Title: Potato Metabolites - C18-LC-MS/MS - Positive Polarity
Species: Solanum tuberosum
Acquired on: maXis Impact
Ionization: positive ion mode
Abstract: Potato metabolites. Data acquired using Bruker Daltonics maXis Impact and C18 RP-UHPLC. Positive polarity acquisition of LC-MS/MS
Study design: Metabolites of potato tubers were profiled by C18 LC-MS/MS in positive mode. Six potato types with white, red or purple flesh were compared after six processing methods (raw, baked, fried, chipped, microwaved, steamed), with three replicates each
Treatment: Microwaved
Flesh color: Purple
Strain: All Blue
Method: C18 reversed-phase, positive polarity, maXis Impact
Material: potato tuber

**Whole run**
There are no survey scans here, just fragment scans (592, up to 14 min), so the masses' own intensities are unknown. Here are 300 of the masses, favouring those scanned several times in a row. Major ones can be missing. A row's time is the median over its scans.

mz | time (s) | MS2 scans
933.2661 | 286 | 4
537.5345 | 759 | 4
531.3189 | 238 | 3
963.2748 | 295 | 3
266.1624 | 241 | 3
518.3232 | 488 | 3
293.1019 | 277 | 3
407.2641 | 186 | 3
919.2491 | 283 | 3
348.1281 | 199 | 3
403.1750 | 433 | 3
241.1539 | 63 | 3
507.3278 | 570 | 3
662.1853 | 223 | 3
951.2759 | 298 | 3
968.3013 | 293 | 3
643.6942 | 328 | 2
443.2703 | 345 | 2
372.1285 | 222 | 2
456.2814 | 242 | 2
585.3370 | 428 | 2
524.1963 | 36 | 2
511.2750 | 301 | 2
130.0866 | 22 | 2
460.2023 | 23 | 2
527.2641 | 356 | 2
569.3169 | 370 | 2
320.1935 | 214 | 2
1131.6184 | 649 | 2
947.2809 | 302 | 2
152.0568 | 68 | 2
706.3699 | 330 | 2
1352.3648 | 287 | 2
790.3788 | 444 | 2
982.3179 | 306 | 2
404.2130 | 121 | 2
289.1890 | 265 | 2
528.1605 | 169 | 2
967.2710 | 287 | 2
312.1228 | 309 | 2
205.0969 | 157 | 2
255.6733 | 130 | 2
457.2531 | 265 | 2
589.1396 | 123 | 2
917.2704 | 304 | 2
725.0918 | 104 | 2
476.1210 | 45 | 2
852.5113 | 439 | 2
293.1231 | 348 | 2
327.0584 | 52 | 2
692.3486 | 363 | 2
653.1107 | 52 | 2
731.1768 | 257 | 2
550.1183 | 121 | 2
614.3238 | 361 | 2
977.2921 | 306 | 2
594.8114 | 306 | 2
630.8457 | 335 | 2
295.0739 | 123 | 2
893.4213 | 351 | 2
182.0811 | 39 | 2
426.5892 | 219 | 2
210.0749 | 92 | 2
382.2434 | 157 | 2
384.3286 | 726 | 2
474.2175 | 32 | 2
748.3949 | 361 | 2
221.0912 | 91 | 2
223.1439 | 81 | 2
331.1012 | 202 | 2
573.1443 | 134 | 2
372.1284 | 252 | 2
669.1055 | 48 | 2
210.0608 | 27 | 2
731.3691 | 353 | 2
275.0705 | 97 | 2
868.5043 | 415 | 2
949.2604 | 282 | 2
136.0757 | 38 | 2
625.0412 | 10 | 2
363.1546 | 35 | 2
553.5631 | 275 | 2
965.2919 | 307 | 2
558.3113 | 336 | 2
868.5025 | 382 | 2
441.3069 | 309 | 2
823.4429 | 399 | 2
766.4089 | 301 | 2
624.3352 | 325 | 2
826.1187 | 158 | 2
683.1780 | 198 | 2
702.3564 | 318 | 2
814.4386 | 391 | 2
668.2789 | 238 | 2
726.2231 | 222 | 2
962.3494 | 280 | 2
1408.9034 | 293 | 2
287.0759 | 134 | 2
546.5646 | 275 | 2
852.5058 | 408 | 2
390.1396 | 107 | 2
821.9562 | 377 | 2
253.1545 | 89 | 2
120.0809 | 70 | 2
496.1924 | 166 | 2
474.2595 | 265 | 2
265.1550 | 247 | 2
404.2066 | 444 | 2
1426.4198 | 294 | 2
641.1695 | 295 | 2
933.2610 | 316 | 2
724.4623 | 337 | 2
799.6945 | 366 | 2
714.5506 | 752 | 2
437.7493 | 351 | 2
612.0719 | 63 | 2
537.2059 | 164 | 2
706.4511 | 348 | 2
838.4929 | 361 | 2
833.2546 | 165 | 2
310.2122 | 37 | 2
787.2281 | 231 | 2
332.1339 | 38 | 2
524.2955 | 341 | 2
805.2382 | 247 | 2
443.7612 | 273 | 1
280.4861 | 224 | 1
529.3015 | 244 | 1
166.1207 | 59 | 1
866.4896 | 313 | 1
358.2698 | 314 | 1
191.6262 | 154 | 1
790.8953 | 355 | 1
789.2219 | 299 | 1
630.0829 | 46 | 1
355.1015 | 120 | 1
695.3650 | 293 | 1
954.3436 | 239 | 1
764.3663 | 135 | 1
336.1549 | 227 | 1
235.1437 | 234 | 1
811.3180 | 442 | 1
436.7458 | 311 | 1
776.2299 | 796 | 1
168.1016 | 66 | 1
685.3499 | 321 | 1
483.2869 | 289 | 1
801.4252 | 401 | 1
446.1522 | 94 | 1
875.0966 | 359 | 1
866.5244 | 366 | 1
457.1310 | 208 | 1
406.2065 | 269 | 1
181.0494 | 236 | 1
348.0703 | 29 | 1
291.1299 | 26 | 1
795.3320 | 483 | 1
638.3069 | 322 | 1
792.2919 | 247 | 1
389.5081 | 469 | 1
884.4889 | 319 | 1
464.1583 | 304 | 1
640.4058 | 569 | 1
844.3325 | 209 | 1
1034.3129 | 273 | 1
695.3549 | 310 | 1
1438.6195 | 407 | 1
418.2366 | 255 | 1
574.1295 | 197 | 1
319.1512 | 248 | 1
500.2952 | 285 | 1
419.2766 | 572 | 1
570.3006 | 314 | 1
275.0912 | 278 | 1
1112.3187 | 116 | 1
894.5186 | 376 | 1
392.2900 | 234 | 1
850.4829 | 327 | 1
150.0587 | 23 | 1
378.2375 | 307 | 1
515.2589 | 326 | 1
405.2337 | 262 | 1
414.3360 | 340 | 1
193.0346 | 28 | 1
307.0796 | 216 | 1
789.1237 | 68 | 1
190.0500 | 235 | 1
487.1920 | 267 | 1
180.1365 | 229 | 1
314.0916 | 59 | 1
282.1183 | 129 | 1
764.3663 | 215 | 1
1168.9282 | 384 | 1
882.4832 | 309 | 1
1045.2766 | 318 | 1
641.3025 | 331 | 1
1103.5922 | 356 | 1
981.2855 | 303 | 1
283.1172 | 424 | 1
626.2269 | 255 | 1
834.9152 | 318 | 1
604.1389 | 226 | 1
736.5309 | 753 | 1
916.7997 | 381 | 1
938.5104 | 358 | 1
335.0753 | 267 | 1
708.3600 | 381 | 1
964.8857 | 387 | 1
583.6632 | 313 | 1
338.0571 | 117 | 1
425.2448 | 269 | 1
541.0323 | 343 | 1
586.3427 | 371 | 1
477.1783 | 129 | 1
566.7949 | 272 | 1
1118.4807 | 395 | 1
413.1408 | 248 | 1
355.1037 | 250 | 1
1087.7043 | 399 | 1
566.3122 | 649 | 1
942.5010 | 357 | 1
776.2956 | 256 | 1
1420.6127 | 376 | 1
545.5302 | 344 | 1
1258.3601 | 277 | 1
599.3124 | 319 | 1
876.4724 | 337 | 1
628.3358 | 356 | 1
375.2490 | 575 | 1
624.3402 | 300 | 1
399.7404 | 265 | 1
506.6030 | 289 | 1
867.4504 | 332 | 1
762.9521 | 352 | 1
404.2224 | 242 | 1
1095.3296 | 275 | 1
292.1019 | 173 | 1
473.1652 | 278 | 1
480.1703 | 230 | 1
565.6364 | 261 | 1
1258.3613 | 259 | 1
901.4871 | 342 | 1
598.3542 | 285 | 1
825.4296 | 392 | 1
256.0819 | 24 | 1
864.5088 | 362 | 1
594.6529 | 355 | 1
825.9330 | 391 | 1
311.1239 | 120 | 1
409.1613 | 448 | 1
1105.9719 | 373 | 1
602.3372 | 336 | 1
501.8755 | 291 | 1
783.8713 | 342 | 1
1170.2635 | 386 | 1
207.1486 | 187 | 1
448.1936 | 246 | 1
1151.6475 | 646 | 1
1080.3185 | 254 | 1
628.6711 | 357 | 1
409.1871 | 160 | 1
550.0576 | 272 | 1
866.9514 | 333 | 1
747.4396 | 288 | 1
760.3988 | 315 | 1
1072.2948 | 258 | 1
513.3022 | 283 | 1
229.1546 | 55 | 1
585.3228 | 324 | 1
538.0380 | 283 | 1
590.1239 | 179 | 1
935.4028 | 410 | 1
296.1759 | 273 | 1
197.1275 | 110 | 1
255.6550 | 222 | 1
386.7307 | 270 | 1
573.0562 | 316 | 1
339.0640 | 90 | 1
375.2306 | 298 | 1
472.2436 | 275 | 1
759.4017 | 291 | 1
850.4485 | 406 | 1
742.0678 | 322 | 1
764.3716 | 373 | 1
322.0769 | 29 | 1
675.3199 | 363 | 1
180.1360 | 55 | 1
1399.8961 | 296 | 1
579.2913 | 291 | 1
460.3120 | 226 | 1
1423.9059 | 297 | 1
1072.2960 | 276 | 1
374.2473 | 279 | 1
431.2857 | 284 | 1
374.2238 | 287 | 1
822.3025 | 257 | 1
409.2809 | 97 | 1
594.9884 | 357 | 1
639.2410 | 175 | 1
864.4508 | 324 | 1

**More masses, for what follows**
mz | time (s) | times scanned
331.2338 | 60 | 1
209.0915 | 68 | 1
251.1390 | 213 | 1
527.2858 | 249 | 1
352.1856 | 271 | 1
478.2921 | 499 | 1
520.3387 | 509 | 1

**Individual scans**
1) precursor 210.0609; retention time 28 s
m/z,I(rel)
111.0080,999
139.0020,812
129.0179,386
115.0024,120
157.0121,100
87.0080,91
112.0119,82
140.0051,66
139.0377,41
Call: Likely Citric acid, O=C(O)CC(O)(CC(=O)O)C(=O)O (C6H8O7, [M+NH4]+). (p = 0.79). Class: Carboxylic acids and derivatives.
Peak assignments: 157.0121 = C6H5O5+ (loss of 2 H2O + NH3); 129.0179 = C5H5O4+; 115.0024 = C4H3O4+; 111.0080 = C5H3O3+; 87.0080 = C3H3O3+
Ranked candidates for C6H8O7 [M+NH4]+: Citric acid, O=C(O)CC(O)(CC(=O)O)C(=O)O (0.79); something else (0.21)

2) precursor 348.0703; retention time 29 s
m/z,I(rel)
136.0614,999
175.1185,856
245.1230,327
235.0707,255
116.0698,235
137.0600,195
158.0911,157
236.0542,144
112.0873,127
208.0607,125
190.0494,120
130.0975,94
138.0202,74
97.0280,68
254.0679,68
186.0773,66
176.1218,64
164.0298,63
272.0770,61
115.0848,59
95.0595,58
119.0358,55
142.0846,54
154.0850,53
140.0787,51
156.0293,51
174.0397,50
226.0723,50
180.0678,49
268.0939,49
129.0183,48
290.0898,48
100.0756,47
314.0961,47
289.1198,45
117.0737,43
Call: [M+H]+ of C10H14N5O7P; probably adenosine 5'-monophosphate, Nc1ncnc2c1ncn2C1OC(COP(=O)(O)O)C(O)C1O or a near isomer. (p = 0.78).
Peak assignments: 236.0542 = C5H11N5O4P+; 186.0773 = C9H8N5+; 130.0975 = C5H12N3O+; 116.0698 = C5H10NO2+; 112.0873 = C5H10N3+; 100.0756 = C5H10NO+; 97.0280 = C5H5O2+; 95.0595 = C5H7N2+
Ranked candidates for C10H14N5O7P [M+H]+: adenosine 5'-monophosphate, Nc1ncnc2c1ncn2C1OC(COP(=O)(O)O)C(O)C1O (0.14); 2'-Adenylic acid, Nc1ncnc2c1ncn2C1OC(CO)C(O)C1OP(=O)(O)O (0.05); Nc1ncnc2c1ncn2C1(O)OCC(OCP(=O)(O)O)C1O (0.04); 3'-AMP, Nc1ncnc2c1ncn2C1OC(CO)C(OP(=O)(O)O)C1O (0.03); something else (0.74)

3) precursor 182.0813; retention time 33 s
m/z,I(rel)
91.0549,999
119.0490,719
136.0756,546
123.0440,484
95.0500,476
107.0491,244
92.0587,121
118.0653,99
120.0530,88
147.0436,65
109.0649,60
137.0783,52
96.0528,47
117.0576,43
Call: Tyrosine, C9H11NO3, [M+H]+, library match (level 2). SMILES NC(Cc1ccc(O)cc1)C(=O)O.
Peak assignments: 147.0436 = C9H7O2+ (loss of H2O + NH3); 136.0756 = C8H10NO+ tyrosine immonium; 123.0440 = C7H7O2+ (loss of C2H5NO); 119.0490 = C8H7O+ (loss of CH5NO2); 109.0649 = C7H9O+ (loss of C2H3NO2); 107.0491 = C7H7O+ hydroxybenzyl; 95.0500 = C6H7O+ (loss of C3H5NO2); 91.0549 = C7H7+ benzyl/tropylium

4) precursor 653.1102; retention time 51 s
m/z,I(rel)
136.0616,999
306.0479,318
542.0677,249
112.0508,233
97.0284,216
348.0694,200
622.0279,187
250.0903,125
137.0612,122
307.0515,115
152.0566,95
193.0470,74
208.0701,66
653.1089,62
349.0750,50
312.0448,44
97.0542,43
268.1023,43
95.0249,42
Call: [M+H]+ of C19H26N8O14P2; a weak lead is Nc1ccn(C2OC(COP(=O)(O)OC3C(COP(=O)(O)O)OC(n4cnc5c(N)ncnc54)C3O)C(O)C2O)c(=O)n1 or something close to it. (p = 0.53).
Peak assignments: 653.1089 = C19H27N8O14P2+ (precursor); 152.0566 = C5H6N5O+; 136.0616 = C5H6N5+; 112.0508 = C4H6N3O+; 97.0284 = C5H5O2+

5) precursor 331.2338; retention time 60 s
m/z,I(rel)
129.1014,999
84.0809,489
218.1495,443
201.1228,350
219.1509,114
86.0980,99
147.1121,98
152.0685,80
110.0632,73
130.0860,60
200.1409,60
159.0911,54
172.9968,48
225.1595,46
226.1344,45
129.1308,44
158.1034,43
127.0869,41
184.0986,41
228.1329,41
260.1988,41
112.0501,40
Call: [M+H]+ of C15H30N4O4; a weak lead is Lys-Leu-Ala, CC(C)CC(NC(=O)C(N)CCCCN)C(=O)NC(C)C(=O)O or something close to it. (p = 0.50).
Peak assignments: 228.1329 = C10H18N3O3+; 225.1595 = C12H21N2O2+; 218.1495 = C9H20N3O3+; 201.1228 = C9H17N2O3+; 159.0911 = C10H11N2+; 147.1121 = C6H15N2O2+; 130.0860 = C6H12NO2+; 129.1014 = C6H13N2O+; 127.0869 = C6H11N2O+; 112.0501 = C4H6N3O+; 84.0809 = C5H10N+

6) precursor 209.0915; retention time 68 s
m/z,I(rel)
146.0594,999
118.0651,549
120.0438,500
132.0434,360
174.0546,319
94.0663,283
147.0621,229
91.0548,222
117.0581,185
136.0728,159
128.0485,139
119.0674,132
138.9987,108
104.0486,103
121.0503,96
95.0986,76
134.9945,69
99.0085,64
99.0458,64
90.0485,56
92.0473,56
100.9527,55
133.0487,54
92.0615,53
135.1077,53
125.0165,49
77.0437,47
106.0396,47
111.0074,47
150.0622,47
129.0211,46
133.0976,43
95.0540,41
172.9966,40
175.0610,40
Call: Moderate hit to Kynurenine, Nc1ccccc1C(=O)CC(N)C(=O)O; C10H12N2O3 as [M+H]+. The formula is firmer than the structure.
Peak assignments: 174.0546 = C10H8NO2+ (loss of H2O + NH3); 146.0594 = C9H8NO+ (loss of CH5NO2); 132.0434 = C8H6NO+ (loss of C2H7NO2); 128.0485 = C9H6N+; 120.0438 = C7H6NO+ (loss of C3H7NO2); 118.0651 = C8H8N+ (loss of C2H5NO3); 117.0581 = C8H7N+•; 104.0486 = C7H6N+; 99.0085 = C4H3O3+; 91.0548 = C7H7+

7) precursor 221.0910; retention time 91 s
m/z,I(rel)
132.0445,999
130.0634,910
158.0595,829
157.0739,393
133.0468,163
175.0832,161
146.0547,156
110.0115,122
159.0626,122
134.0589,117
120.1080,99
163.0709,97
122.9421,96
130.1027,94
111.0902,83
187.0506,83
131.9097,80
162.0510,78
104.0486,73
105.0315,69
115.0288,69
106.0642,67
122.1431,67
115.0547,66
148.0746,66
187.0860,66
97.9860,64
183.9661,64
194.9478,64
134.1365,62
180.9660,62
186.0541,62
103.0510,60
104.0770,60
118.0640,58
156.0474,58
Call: Tentatively Oxindolylalanine, NC(CC1C(=O)Nc2ccccc21)C(=O)O (C11H12N2O3, [M+H]+). (p = 0.51).
Peak assignments: 187.0506 = C10H7N2O2+; 186.0541 = C11H8NO2+ (loss of H2O + NH3); 158.0595 = C10H8NO+ (loss of CH5NO2); 148.0746 = C9H10NO+ (loss of C2H3NO2); 134.0589 = C8H8NO+ (loss of C3H5NO2); 132.0445 = C8H6NO+ (loss of C3H7NO2); 118.0640 = C8H8N+; 115.0547 = C9H7+; 110.0115 = C4H2N2O2+•; 106.0642 = C7H8N+; 104.0486 = C7H6N+; 103.0510 = C3H7N2O2+; 97.9860 = C3NO3+
Ranked candidates for C11H12N2O3 [M+H]+: Oxindolylalanine, NC(CC1C(=O)Nc2ccccc21)C(=O)O (0.51); 2-amino-3-(3-hydroxyindol-3-yl)propanoic acid, NC(CC1(O)C=Nc2ccccc21)C(=O)O (0.03); NC1CC2(O)C(O)c3ccccc3N2C1=O (in silico) (0.03); something else (0.43)

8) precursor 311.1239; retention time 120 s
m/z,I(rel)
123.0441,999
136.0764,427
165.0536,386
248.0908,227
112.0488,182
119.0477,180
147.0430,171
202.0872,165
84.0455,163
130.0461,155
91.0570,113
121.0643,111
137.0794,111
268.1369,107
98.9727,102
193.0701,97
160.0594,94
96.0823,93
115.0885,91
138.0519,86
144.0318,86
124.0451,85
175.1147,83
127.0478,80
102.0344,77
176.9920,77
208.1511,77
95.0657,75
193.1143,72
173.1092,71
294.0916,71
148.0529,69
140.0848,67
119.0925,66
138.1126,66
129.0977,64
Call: [M+H]+ of C14H18N2O6; probably Glutamyltyrosine, NC(CCC(=O)NC(Cc1ccc(O)cc1)C(=O)O)C(=O)O or a near isomer. (p = 0.83).
Peak assignments: 248.0908 = C13H14NO4+ (loss of CH5NO2); 202.0872 = C12H12NO2+; 193.0701 = C7H13O6+; 165.0536 = C9H9O3+; 160.0594 = C6H10NO4+; 147.0430 = C9H7O2+; 136.0764 = C8H10NO+; 123.0441 = C7H7O2+; 121.0643 = C8H9O+; 102.0344 = C7H4N+

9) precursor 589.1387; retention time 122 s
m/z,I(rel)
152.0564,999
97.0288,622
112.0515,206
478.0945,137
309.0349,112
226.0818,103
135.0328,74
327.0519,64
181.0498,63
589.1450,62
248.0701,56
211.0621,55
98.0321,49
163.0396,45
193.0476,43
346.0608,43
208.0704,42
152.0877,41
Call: [M+H]+ of C19H25N8O12P; a weak lead is Nc1ccn(C2OC(COP(=O)(O)OC3C(CO)OC(n4cnc5c(=O)[nH]c(N)nc54)C3O)C(O)C2O)c(=O)n1 or something close to it. (p = 0.52).
Peak assignments: 589.1450 = C19H26N8O12P+ (precursor); 163.0396 = C9H7O3+; 152.0564 = C5H6N5O+; 97.0288 = C5H5O2+
Ranked candidates for C19H25N8O12P [M+H]+: Nc1ccn(C2OC(COP(=O)(O)OC3C(CO)OC(n4cnc5c(=O)[nH]c(N)nc54)C3O)C(O)C2O)c(=O)n1 (0.14); N=c1ccn(C2OC(CO)C(O)C2OP(=O)(O)OCC2OC(n3cnc4c(O)nc(=N)[nH]c43)C(O)C2O)c(O)n1 (0.12); Nc1ccn(C2OC(CO)C(OP(=O)(O)OCC3OC(n4cnc5c(=O)[nH]c(N)nc54)C(O)C3O)C2O)c(=O)n1 (0.06); something else (0.68)

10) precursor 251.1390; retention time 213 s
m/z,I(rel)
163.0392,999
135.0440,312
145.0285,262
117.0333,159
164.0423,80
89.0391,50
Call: Likely Caffeoyl putrescin, NCCCCNC(=O)C=Cc1ccc(O)c(O)c1 (C13H18N2O3, [M+H]+). (p = 0.88). Class: Cinnamic acids and derivatives.
Peak assignments: 163.0392 = C9H7O3+ caffeoyl acylium; 135.0440 = C8H7O2+; 117.0333 = C8H5O+; 89.0391 = C7H5+
Ranked candidates for C13H18N2O3 [M+H]+: Caffeoyl putrescin, NCCCCNC(=O)C=Cc1ccc(O)c(O)c1 (0.88); something else (0.12)

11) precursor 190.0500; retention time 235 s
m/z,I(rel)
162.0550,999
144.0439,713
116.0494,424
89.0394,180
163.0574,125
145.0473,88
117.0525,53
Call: [M+H]+, C10H7NO3, OC(=O)c1cc(O)c2ccccc2n1, Kynurenic acid [level 2] The spectrum does not separate it from 1-oxo-1,2-dihydroisoquinoline-3-carboxylic acid (O=C(O)c1cc2ccccc2c(=O)[nH]1).
Peak assignments: 162.0550 = C9H8NO2+ (loss of CO); 144.0439 = C9H6NO+ (loss of CH2O2); 116.0494 = C8H6N+ (loss of C2H2O3); 89.0394 = C7H5+

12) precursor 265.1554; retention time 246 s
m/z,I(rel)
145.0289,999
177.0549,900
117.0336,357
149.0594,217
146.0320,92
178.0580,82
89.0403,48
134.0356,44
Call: [M+H]+, C14H20N2O3, COc1cc(C=CC(=O)NCCCCN)ccc1O, Feruloylputrescine [level 2] No standard was run, so an isomer is possible.
Peak assignments: 177.0549 = C10H9O3+ feruloyl acylium; 149.0594 = C9H9O2+; 145.0289 = C9H5O2+; 117.0336 = C8H5O+

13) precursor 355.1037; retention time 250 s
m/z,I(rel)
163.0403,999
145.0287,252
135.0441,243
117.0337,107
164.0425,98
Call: Putatively Chlorogenic Acid (C16H18O9, [M+H]+): C1(O)CC(O)(C(=O)O)CC(OC(=O)C=Cc2ccc(O)c(O)c2)C1O The isomer Cryptochlorogenic acid (O=C(C=Cc1ccc(O)c(O)c1)OC1C(O)CC(O)(C(=O)O)CC1O) fits about as well.
Peak assignments: 145.0287 = C9H5O2+; 135.0441 = C8H7O2+; 117.0337 = C8H5O+

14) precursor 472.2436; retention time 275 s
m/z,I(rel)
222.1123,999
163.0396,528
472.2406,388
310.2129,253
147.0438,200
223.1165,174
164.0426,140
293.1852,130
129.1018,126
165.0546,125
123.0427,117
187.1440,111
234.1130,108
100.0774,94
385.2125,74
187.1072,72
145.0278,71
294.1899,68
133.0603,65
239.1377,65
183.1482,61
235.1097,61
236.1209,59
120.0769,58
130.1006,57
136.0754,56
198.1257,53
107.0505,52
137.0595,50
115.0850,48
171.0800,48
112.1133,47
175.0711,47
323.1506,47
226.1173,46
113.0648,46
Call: Tentatively O=C(C=Cc1ccc(O)c(O)c1)NCCCCNCCCNC(=O)CCc1ccc(O)c(O)c1 (C25H33N3O6, [M+H]+). (p = 0.55).
Peak assignments: 472.2406 = C25H34N3O6+ (precursor); 385.2125 = C22H29N2O4+ (loss of C3H5NO2); 310.2129 = C16H28N3O3+; 294.1899 = C13H28NO6+; 293.1852 = C16H25N2O3+; 239.1377 = C12H19N2O3+; 234.1130 = C13H16NO3+; 226.1173 = C10H16N3O3+; 222.1123 = C12H16NO3+; 187.1440 = C9H19N2O2+; 187.1072 = C8H15N2O3+; 183.1482 = C10H19N2O+; 175.0711 = C6H11N2O4+; 171.0800 = C12H11O+; 165.0546 = C9H9O3+; 163.0396 = C9H7O3+; 147.0438 = C9H7O2+; 145.0278 = C9H5O2+; 137.0595 = C8H9O2+; 136.0754 = C8H10NO+; 133.0603 = C4H9N2O3+; 129.1018 = C6H13N2O+; 123.0427 = C5H5N3O+•; 120.0769 = C3H10N3O2+
Ranked candidates for C25H33N3O6 [M+H]+: O=C(C=Cc1ccc(O)c(O)c1)NCCCCNCCCNC(=O)CCc1ccc(O)c(O)c1 (0.55); something else (0.45)

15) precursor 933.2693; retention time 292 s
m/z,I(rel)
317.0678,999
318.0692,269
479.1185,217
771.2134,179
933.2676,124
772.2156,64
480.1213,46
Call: C43H49O23, seen as [M]+. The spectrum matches Petunidin-3-coumaroyl rutinoside-5-glucoside, COc1cc(-c2[o+]c3cc(O)cc(OC4OC(CO)C(O)C(O)C4O)c3cc2OC2OC(COC3OC(C)C(OC(=O)C=Cc4ccc(O)cc4)C(O)C3O)C(O)C(O)C2O)cc(O)c1O (MSI level 2). A positional isomer or stereoisomer could give the same spectrum.
Peak assignments: 933.2676 = C43H49O23+ (precursor); 771.2134 = C37H39O18+; 479.1185 = C22H23O12+

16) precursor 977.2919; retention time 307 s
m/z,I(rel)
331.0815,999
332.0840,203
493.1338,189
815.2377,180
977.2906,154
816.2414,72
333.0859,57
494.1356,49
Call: [M]+ of C45H53O24; a weak lead is COc1cc(C=CC(=O)OC2C(C)OC(OCC3OC(Oc4cc5c(OC6OC(CO)C(O)C(O)C6O)cc(O)cc5[o+]c4-c4cc(OC)c(O)c(OC)c4)C(O)C(O)C3O)C(O)C2O)ccc1O or something close to it. (p = 0.52). Class: Flavonoids.
Peak assignments: 977.2906 = C45H53O24+ (precursor); 815.2377 = C39H43O19+; 493.1338 = C23H25O12+; 331.0815 = C17H15O7+

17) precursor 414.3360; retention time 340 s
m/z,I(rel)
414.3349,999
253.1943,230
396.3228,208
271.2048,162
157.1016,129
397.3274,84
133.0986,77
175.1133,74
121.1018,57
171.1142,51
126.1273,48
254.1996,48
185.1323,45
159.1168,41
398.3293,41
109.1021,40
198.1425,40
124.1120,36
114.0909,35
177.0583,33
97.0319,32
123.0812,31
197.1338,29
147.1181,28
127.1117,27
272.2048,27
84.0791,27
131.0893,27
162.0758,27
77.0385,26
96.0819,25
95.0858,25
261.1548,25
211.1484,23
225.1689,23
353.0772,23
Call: Formula C27H43NO2, ion [M+H]+. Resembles Solasodine (CC1CCC2(NC1)OC1CC3C4CC=C5CC(O)CCC5(C)C4CCC3(C)C1C2C) but not peak for peak; possibly an isomer.
Peak assignments: 414.3349 = C27H44NO2+ (precursor); 396.3228 = C27H42NO+ (loss of H2O); 271.2048 = C19H27O+; 253.1943 = C19H25+; 211.1484 = C16H19+; 159.1168 = C12H15+; 157.1016 = C12H13+; 127.1117 = C8H15O+; 126.1273 = C8H16N+; 124.1120 = C8H14N+; 121.1018 = C9H13+; 114.0909 = C6H12NO+; 109.1021 = C8H13+; 95.0858 = C7H11+

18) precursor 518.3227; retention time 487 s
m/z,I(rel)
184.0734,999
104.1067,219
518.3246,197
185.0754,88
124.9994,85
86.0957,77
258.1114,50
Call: Lipid: LPC 18:3 (C26H48NO7P, [M+H]+). The chain is known only by its carbons and double bonds.
Peak assignments: 518.3246 = C26H49NO7P+ (precursor); 184.0734 = C5H15NO4P+; 124.9994 = C2H6O4P+; 104.1067 = C5H14NO+; 86.0957 = C5H12N+

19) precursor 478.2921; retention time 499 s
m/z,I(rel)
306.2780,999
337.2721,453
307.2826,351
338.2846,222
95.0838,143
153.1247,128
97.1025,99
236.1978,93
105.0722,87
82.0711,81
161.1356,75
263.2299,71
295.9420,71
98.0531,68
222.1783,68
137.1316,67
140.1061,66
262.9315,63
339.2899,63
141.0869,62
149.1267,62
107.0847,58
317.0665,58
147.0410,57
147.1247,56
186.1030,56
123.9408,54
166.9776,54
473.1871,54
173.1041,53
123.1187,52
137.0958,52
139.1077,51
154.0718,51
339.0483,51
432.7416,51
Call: Fragments are those of a lysophosphatidylethanolamine. Mass fits LPE 18:2, C23H44NO7P, as [M+H]+. The chain is known only by its carbons and double bonds.
Peak assignments: 337.2721 = C21H37O3+; 306.2780 = C20H36NO+; 140.1061 = C8H14NO+; 137.1316 = C10H17+; 137.0958 = C9H13O+; 107.0847 = C8H11+

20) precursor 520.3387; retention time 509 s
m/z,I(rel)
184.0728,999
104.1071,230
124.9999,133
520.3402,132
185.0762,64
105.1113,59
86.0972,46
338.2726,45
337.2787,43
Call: Lipid: LPC 18:2 (C26H50NO7P, [M+H]+).
Peak assignments: 520.3402 = C26H51NO7P+ (precursor); 184.0728 = C5H15NO4P+; 124.9999 = C2H6O4P+; 104.1071 = C5H14NO+; 86.0972 = C5H12N+

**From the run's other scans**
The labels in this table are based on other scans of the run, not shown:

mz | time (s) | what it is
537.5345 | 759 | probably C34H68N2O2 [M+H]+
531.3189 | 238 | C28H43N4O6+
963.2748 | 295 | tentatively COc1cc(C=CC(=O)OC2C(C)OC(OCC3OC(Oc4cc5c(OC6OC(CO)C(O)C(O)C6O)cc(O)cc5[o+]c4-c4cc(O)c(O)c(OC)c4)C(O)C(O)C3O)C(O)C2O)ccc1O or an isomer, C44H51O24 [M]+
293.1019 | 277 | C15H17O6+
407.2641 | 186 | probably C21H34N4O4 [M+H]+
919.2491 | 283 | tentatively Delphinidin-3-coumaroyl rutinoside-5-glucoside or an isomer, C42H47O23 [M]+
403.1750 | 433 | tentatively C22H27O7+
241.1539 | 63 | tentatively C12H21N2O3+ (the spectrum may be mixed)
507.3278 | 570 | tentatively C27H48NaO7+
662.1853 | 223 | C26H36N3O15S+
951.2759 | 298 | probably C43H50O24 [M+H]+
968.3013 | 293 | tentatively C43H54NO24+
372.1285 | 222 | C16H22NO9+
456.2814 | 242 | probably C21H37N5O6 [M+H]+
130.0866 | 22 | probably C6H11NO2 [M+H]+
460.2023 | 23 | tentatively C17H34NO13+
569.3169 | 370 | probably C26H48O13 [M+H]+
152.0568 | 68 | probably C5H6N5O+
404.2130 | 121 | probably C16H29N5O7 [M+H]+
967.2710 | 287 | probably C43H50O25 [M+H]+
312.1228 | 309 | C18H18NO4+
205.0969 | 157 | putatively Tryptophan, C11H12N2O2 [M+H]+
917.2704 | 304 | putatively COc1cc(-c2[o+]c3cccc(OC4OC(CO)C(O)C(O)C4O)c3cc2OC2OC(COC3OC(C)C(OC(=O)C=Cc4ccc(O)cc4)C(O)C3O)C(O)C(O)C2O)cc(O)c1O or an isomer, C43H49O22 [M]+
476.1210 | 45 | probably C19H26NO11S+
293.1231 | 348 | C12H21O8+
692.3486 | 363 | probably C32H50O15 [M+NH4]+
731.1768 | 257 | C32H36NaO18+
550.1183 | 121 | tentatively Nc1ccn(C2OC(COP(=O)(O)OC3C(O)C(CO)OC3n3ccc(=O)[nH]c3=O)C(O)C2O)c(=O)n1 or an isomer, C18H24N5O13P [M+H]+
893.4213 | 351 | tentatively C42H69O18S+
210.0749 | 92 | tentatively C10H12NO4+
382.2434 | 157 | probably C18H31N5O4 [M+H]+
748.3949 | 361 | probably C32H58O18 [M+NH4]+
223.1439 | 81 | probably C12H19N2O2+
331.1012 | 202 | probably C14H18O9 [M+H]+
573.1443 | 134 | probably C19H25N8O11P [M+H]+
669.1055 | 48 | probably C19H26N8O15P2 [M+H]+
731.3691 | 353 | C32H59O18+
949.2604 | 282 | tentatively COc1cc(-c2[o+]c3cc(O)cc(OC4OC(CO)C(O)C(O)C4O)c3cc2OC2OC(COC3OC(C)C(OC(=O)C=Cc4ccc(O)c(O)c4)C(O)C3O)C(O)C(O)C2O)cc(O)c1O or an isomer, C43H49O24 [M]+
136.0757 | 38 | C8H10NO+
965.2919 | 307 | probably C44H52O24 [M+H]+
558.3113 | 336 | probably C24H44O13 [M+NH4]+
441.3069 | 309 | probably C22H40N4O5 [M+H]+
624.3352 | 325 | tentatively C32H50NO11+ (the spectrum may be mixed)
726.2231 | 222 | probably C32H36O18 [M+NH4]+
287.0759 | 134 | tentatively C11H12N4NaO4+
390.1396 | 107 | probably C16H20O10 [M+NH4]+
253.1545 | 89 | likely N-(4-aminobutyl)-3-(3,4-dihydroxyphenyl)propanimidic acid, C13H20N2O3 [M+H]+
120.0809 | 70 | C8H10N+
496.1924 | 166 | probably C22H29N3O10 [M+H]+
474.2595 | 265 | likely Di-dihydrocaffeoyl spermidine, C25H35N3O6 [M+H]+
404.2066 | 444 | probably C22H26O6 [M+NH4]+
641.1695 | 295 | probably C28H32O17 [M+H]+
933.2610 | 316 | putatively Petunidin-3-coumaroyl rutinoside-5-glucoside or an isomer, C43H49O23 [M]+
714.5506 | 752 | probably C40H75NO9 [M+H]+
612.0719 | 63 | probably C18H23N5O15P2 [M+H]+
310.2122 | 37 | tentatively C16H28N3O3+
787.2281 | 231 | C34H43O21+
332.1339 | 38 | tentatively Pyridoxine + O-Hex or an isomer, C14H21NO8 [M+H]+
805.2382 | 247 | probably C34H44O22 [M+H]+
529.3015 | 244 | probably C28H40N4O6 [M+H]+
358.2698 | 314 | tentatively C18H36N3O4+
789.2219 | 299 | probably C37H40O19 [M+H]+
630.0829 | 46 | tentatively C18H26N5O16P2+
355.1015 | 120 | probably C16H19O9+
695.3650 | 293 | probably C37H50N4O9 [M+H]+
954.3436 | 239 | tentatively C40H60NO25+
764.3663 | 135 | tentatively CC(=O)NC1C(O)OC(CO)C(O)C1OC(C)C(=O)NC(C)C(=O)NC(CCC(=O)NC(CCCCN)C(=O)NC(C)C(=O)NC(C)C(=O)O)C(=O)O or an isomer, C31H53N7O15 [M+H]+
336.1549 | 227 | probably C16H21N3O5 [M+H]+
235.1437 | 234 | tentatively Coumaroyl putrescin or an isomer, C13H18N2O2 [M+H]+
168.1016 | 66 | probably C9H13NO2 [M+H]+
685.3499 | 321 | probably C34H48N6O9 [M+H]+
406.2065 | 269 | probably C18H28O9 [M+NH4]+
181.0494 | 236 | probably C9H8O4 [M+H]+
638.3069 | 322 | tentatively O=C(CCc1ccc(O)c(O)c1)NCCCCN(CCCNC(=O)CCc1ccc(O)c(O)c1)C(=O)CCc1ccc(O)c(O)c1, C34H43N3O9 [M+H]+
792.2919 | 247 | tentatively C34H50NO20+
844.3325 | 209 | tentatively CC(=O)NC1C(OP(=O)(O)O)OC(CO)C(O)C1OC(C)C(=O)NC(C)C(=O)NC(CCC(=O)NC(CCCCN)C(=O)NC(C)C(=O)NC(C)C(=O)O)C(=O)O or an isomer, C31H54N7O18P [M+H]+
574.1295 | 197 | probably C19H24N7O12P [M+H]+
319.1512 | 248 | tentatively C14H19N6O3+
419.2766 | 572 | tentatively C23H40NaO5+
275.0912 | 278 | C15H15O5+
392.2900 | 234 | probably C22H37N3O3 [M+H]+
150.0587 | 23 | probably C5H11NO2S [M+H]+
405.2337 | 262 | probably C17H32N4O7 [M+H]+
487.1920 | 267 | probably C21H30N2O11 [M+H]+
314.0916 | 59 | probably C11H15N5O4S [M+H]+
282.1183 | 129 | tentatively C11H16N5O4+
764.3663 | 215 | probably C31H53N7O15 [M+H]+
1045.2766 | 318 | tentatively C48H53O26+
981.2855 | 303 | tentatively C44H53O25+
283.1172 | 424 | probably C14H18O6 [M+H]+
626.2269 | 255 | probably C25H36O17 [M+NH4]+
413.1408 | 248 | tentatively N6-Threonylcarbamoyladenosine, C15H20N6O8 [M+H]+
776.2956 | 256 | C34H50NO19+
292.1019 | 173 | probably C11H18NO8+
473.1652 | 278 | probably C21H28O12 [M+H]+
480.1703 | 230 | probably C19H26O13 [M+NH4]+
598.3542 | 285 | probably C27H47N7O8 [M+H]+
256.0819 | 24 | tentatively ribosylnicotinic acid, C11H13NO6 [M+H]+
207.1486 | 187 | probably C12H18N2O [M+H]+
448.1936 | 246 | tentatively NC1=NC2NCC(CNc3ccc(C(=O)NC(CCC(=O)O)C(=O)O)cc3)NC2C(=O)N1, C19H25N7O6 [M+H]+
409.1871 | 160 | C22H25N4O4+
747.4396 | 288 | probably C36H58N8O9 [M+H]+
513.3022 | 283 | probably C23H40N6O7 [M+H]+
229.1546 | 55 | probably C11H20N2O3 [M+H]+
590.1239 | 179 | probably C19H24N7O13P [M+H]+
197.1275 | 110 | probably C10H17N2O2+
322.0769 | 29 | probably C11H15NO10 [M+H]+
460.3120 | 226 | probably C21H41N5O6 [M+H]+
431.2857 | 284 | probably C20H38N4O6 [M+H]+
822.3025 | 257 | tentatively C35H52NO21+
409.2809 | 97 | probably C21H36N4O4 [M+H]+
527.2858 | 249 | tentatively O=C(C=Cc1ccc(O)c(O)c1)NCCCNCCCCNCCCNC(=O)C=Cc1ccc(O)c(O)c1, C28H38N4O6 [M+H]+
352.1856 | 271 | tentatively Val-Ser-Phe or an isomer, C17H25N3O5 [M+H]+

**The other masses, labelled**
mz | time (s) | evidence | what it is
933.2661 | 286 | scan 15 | putatively Petunidin-3-coumaroyl rutinoside-5-glucoside or an isomer, C43H49O23 [M]+
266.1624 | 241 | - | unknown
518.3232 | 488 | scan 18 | LPC 18:3, C26H48NO7P [M+H]+
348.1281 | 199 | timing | probably [M+NH4]+ of the molecule that gives 331.1012 (C14H18O9)
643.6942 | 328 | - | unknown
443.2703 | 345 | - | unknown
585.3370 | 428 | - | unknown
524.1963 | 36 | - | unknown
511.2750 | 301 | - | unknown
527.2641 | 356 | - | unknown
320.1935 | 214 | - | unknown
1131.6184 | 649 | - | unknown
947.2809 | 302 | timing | probably [M+H-H2O]+ of the molecule that gives 965.2919 (C44H52O24)
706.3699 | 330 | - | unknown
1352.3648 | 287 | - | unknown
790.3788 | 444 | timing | probably [2M+NH4]+ of the molecule that gives 404.2066 (C22H26O6)
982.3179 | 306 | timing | probably [M+NH4]+ of the molecule that gives 965.2919 (C44H52O24)
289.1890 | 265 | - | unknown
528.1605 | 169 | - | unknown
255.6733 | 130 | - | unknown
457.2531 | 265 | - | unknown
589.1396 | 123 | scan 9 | tentatively Nc1ccn(C2OC(COP(=O)(O)OC3C(CO)OC(n4cnc5c(=O)[nH]c(N)nc54)C3O)C(O)C2O)c(=O)n1 or an isomer, C19H25N8O12P [M+H]+
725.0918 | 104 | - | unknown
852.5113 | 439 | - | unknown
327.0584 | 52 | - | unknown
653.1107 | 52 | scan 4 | tentatively Nc1ccn(C2OC(COP(=O)(O)OC3C(COP(=O)(O)O)OC(n4cnc5c(N)ncnc54)C3O)C(O)C2O)c(=O)n1 or an isomer, C19H26N8O14P2 [M+H]+
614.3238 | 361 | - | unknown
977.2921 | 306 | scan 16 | tentatively COc1cc(C=CC(=O)OC2C(C)OC(OCC3OC(Oc4cc5c(OC6OC(CO)C(O)C(O)C6O)cc(O)cc5[o+]c4-c4cc(OC)c(O)c(OC)c4)C(O)C(O)C3O)C(O)C2O)ccc1O or an isomer, C45H53O24 [M]+
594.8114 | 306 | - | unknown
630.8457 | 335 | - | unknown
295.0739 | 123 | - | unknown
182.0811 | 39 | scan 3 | putatively Tyrosine, C9H11NO3 [M+H]+
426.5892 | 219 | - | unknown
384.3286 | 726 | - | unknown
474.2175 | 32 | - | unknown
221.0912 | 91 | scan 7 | tentatively Oxindolylalanine, C11H12N2O3 [M+H]+
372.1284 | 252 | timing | probably [M+NH4]+ of the molecule that gives 355.1037 (putatively Chlorogenic Acid or an isomer)
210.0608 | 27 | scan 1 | likely Citric acid, C6H8O7 [M+NH4]+
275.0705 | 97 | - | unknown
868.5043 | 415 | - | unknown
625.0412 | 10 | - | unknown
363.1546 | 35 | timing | probably [2M+H]+ of the molecule that gives 182.0811 (putatively Tyrosine)
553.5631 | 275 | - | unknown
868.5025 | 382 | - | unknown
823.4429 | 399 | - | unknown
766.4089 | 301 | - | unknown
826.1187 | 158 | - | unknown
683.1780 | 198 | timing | probably [2M+Na]+ of the molecule that gives 331.1012 (C14H18O9)
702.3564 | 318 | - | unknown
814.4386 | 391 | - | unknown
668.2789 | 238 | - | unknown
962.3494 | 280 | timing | probably [2M+NH4]+ of the molecule that gives 473.1652 (C21H28O12)
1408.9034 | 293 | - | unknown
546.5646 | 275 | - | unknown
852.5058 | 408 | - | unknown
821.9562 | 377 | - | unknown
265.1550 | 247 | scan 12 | putatively Feruloylputrescine, C14H20N2O3 [M+H]+
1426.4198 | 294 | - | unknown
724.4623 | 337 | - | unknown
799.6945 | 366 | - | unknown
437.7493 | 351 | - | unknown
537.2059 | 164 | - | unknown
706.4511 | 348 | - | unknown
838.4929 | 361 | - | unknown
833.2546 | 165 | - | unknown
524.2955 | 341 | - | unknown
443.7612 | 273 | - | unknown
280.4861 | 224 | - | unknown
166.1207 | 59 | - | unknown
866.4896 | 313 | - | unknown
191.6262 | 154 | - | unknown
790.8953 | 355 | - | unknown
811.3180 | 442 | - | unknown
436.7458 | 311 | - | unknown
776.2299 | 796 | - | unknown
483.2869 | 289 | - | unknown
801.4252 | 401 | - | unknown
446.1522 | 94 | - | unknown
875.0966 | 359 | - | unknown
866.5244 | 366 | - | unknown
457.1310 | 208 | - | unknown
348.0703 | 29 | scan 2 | likely adenosine 5'-monophosphate or an isomer, C10H14N5O7P [M+H]+
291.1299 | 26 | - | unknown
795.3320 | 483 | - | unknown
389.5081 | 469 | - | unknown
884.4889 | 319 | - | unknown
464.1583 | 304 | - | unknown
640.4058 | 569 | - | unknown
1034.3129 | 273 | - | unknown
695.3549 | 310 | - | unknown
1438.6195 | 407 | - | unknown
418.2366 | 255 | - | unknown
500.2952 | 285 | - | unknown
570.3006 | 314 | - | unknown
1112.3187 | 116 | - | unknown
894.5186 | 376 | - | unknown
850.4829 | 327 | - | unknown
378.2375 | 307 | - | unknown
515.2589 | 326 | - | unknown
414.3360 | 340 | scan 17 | tentatively Solasodine or an isomer, C27H43NO2 [M+H]+
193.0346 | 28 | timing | probably [M+H]+ of the molecule that gives 210.0608 (likely Citric acid)
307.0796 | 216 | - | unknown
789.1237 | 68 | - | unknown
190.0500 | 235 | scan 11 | putatively Kynurenic acid or an isomer, C10H7NO3 [M+H]+
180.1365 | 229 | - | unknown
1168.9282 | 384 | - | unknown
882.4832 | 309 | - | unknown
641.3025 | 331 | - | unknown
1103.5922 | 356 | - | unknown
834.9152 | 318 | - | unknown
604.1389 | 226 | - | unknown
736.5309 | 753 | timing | probably [M+Na]+ of the molecule that gives 714.5506 (C40H75NO9)
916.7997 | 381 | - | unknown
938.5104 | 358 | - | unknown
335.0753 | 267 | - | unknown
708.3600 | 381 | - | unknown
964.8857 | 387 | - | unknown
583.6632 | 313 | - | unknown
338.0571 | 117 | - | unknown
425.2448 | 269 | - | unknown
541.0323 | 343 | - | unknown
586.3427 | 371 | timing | probably [M+NH4]+ of the molecule that gives 569.3169 (C26H48O13)
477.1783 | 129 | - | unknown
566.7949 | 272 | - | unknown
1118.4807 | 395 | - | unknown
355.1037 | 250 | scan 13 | putatively Chlorogenic Acid or an isomer, C16H18O9 [M+H]+
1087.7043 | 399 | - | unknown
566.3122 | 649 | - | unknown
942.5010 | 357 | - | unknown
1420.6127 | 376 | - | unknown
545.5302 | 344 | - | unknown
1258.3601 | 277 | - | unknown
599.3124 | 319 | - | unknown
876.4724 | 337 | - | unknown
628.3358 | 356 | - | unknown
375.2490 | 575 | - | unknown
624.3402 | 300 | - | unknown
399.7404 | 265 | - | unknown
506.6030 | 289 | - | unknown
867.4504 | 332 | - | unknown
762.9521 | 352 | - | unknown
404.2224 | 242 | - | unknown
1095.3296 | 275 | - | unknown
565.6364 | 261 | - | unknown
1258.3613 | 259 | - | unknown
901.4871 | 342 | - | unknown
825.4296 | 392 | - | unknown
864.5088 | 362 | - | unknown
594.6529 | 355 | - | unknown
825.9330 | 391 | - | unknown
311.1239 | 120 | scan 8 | likely Glutamyltyrosine or an isomer, C14H18N2O6 [M+H]+
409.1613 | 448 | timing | probably [M+Na]+ of the molecule that gives 404.2066 (C22H26O6)
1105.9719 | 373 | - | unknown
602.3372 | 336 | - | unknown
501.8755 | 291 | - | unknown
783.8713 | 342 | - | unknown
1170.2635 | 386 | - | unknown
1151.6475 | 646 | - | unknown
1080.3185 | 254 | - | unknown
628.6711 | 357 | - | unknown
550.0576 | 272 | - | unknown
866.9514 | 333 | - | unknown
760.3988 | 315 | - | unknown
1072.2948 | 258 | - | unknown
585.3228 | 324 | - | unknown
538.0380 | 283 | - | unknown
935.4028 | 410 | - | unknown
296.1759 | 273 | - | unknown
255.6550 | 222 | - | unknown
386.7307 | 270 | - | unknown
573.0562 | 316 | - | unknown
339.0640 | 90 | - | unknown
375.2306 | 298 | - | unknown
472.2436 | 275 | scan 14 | tentatively O=C(C=Cc1ccc(O)c(O)c1)NCCCCNCCCNC(=O)CCc1ccc(O)c(O)c1, C25H33N3O6 [M+H]+
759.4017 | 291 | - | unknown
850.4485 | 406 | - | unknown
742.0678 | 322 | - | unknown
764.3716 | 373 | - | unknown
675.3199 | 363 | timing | probably [M+H]+ of the molecule that gives 692.3486 (C32H50O15)
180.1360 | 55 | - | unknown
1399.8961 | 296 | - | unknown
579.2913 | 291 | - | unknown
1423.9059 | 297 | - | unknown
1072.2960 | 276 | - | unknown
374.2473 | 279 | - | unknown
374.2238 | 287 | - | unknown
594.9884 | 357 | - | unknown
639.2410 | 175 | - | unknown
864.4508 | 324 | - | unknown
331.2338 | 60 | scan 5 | tentatively Lys-Leu-Ala or an isomer, C15H30N4O4 [M+H]+
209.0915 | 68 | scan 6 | tentatively Kynurenine or an isomer, C10H12N2O3 [M+H]+
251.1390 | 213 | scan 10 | likely Caffeoyl putrescin, C13H18N2O3 [M+H]+
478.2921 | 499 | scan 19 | LPE 18:2, C23H44NO7P [M+H]+
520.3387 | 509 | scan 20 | LPC 18:2, C26H50NO7P [M+H]+

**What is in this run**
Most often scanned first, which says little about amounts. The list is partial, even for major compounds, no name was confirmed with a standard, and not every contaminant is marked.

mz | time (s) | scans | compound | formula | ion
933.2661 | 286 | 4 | putatively Petunidin-3-coumaroyl rutinoside-5-glucoside or an isomer | C43H49O23 | [M]+
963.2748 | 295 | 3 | tentatively COc1cc(C=CC(=O)OC2C(C)OC(OCC3OC(Oc4cc5c(OC6OC(CO)C(O)C(O)C6O)cc(O)cc5[o+]c4-c4cc(O)c(O)c(OC)c4)C(O)C(O)C3O)C(O)C2O)ccc1O or an isomer | C44H51O24 | [M]+
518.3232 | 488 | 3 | LPC 18:3 | C26H48NO7P | [M+H]+
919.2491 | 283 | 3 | tentatively Delphinidin-3-coumaroyl rutinoside-5-glucoside or an isomer | C42H47O23 | [M]+
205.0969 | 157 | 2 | putatively Tryptophan | C11H12N2O2 | [M+H]+
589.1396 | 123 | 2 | tentatively Nc1ccn(C2OC(COP(=O)(O)OC3C(CO)OC(n4cnc5c(=O)[nH]c(N)nc54)C3O)C(O)C2O)c(=O)n1 or an isomer | C19H25N8O12P | [M+H]+
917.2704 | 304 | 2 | putatively COc1cc(-c2[o+]c3cccc(OC4OC(CO)C(O)C(O)C4O)c3cc2OC2OC(COC3OC(C)C(OC(=O)C=Cc4ccc(O)cc4)C(O)C3O)C(O)C(O)C2O)cc(O)c1O or an isomer | C43H49O22 | [M]+
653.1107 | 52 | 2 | tentatively Nc1ccn(C2OC(COP(=O)(O)OC3C(COP(=O)(O)O)OC(n4cnc5c(N)ncnc54)C3O)C(O)C2O)c(=O)n1 or an isomer | C19H26N8O14P2 | [M+H]+
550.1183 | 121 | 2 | tentatively Nc1ccn(C2OC(COP(=O)(O)OC3C(O)C(CO)OC3n3ccc(=O)[nH]c3=O)C(O)C2O)c(=O)n1 or an isomer | C18H24N5O13P | [M+H]+
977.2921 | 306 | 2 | tentatively COc1cc(C=CC(=O)OC2C(C)OC(OCC3OC(Oc4cc5c(OC6OC(CO)C(O)C(O)C6O)cc(O)cc5[o+]c4-c4cc(OC)c(O)c(OC)c4)C(O)C(O)C3O)C(O)C2O)ccc1O or an isomer | C45H53O24 | [M]+
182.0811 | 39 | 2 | putatively Tyrosine | C9H11NO3 | [M+H]+
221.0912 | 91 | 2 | tentatively Oxindolylalanine | C11H12N2O3 | [M+H]+
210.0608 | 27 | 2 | likely Citric acid | C6H8O7 | [M+NH4]+
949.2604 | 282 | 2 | tentatively COc1cc(-c2[o+]c3cc(O)cc(OC4OC(CO)C(O)C(O)C4O)c3cc2OC2OC(COC3OC(C)C(OC(=O)C=Cc4ccc(O)c(O)c4)C(O)C3O)C(O)C(O)C2O)cc(O)c1O or an isomer | C43H49O24 | [M]+
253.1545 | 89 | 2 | likely N-(4-aminobutyl)-3-(3,4-dihydroxyphenyl)propanimidic acid | C13H20N2O3 | [M+H]+
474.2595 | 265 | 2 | likely Di-dihydrocaffeoyl spermidine | C25H35N3O6 | [M+H]+
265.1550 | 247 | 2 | putatively Feruloylputrescine | C14H20N2O3 | [M+H]+
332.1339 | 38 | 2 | tentatively Pyridoxine + O-Hex or an isomer | C14H21NO8 | [M+H]+
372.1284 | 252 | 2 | putatively Chlorogenic Acid or an isomer | C16H18O9 | probably [M+NH4]+
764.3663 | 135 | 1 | tentatively CC(=O)NC1C(O)OC(CO)C(O)C1OC(C)C(=O)NC(C)C(=O)NC(CCC(=O)NC(CCCCN)C(=O)NC(C)C(=O)NC(C)C(=O)O)C(=O)O or an isomer | C31H53N7O15 | [M+H]+
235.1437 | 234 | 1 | tentatively Coumaroyl putrescin or an isomer | C13H18N2O2 | [M+H]+
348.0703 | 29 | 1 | likely adenosine 5'-monophosphate or an isomer | C10H14N5O7P | [M+H]+
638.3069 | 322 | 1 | tentatively O=C(CCc1ccc(O)c(O)c1)NCCCCN(CCCNC(=O)CCc1ccc(O)c(O)c1)C(=O)CCc1ccc(O)c(O)c1 | C34H43N3O9 | [M+H]+
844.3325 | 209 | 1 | tentatively CC(=O)NC1C(OP(=O)(O)O)OC(CO)C(O)C1OC(C)C(=O)NC(C)C(=O)NC(CCC(=O)NC(CCCCN)C(=O)NC(C)C(=O)NC(C)C(=O)O)C(=O)O or an isomer | C31H54N7O18P | [M+H]+
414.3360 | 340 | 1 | tentatively Solasodine or an isomer | C27H43NO2 | [M+H]+
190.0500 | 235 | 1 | putatively Kynurenic acid or an isomer | C10H7NO3 | [M+H]+
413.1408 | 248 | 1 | tentatively N6-Threonylcarbamoyladenosine | C15H20N6O8 | [M+H]+
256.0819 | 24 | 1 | tentatively ribosylnicotinic acid | C11H13NO6 | [M+H]+
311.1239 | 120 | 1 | likely Glutamyltyrosine or an isomer | C14H18N2O6 | [M+H]+
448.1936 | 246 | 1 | tentatively NC1=NC2NCC(CNc3ccc(C(=O)NC(CCC(=O)O)C(=O)O)cc3)NC2C(=O)N1 | C19H25N7O6 | [M+H]+
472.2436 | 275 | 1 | tentatively O=C(C=Cc1ccc(O)c(O)c1)NCCCCNCCCNC(=O)CCc1ccc(O)c(O)c1 | C25H33N3O6 | [M+H]+
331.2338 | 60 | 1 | tentatively Lys-Leu-Ala or an isomer | C15H30N4O4 | [M+H]+
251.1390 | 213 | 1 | likely Caffeoyl putrescin | C13H18N2O3 | [M+H]+
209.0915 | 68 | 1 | tentatively Kynurenine or an isomer | C10H12N2O3 | [M+H]+
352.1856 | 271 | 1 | tentatively Val-Ser-Phe or an isomer | C17H25N3O5 | [M+H]+
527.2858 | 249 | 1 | tentatively O=C(C=Cc1ccc(O)c(O)c1)NCCCNCCCCNCCCNC(=O)C=Cc1ccc(O)c(O)c1 | C28H38N4O6 | [M+H]+
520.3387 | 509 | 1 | LPC 18:2 | C26H50NO7P | [M+H]+
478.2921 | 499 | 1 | LPE 18:2 | C23H44NO7P | [M+H]+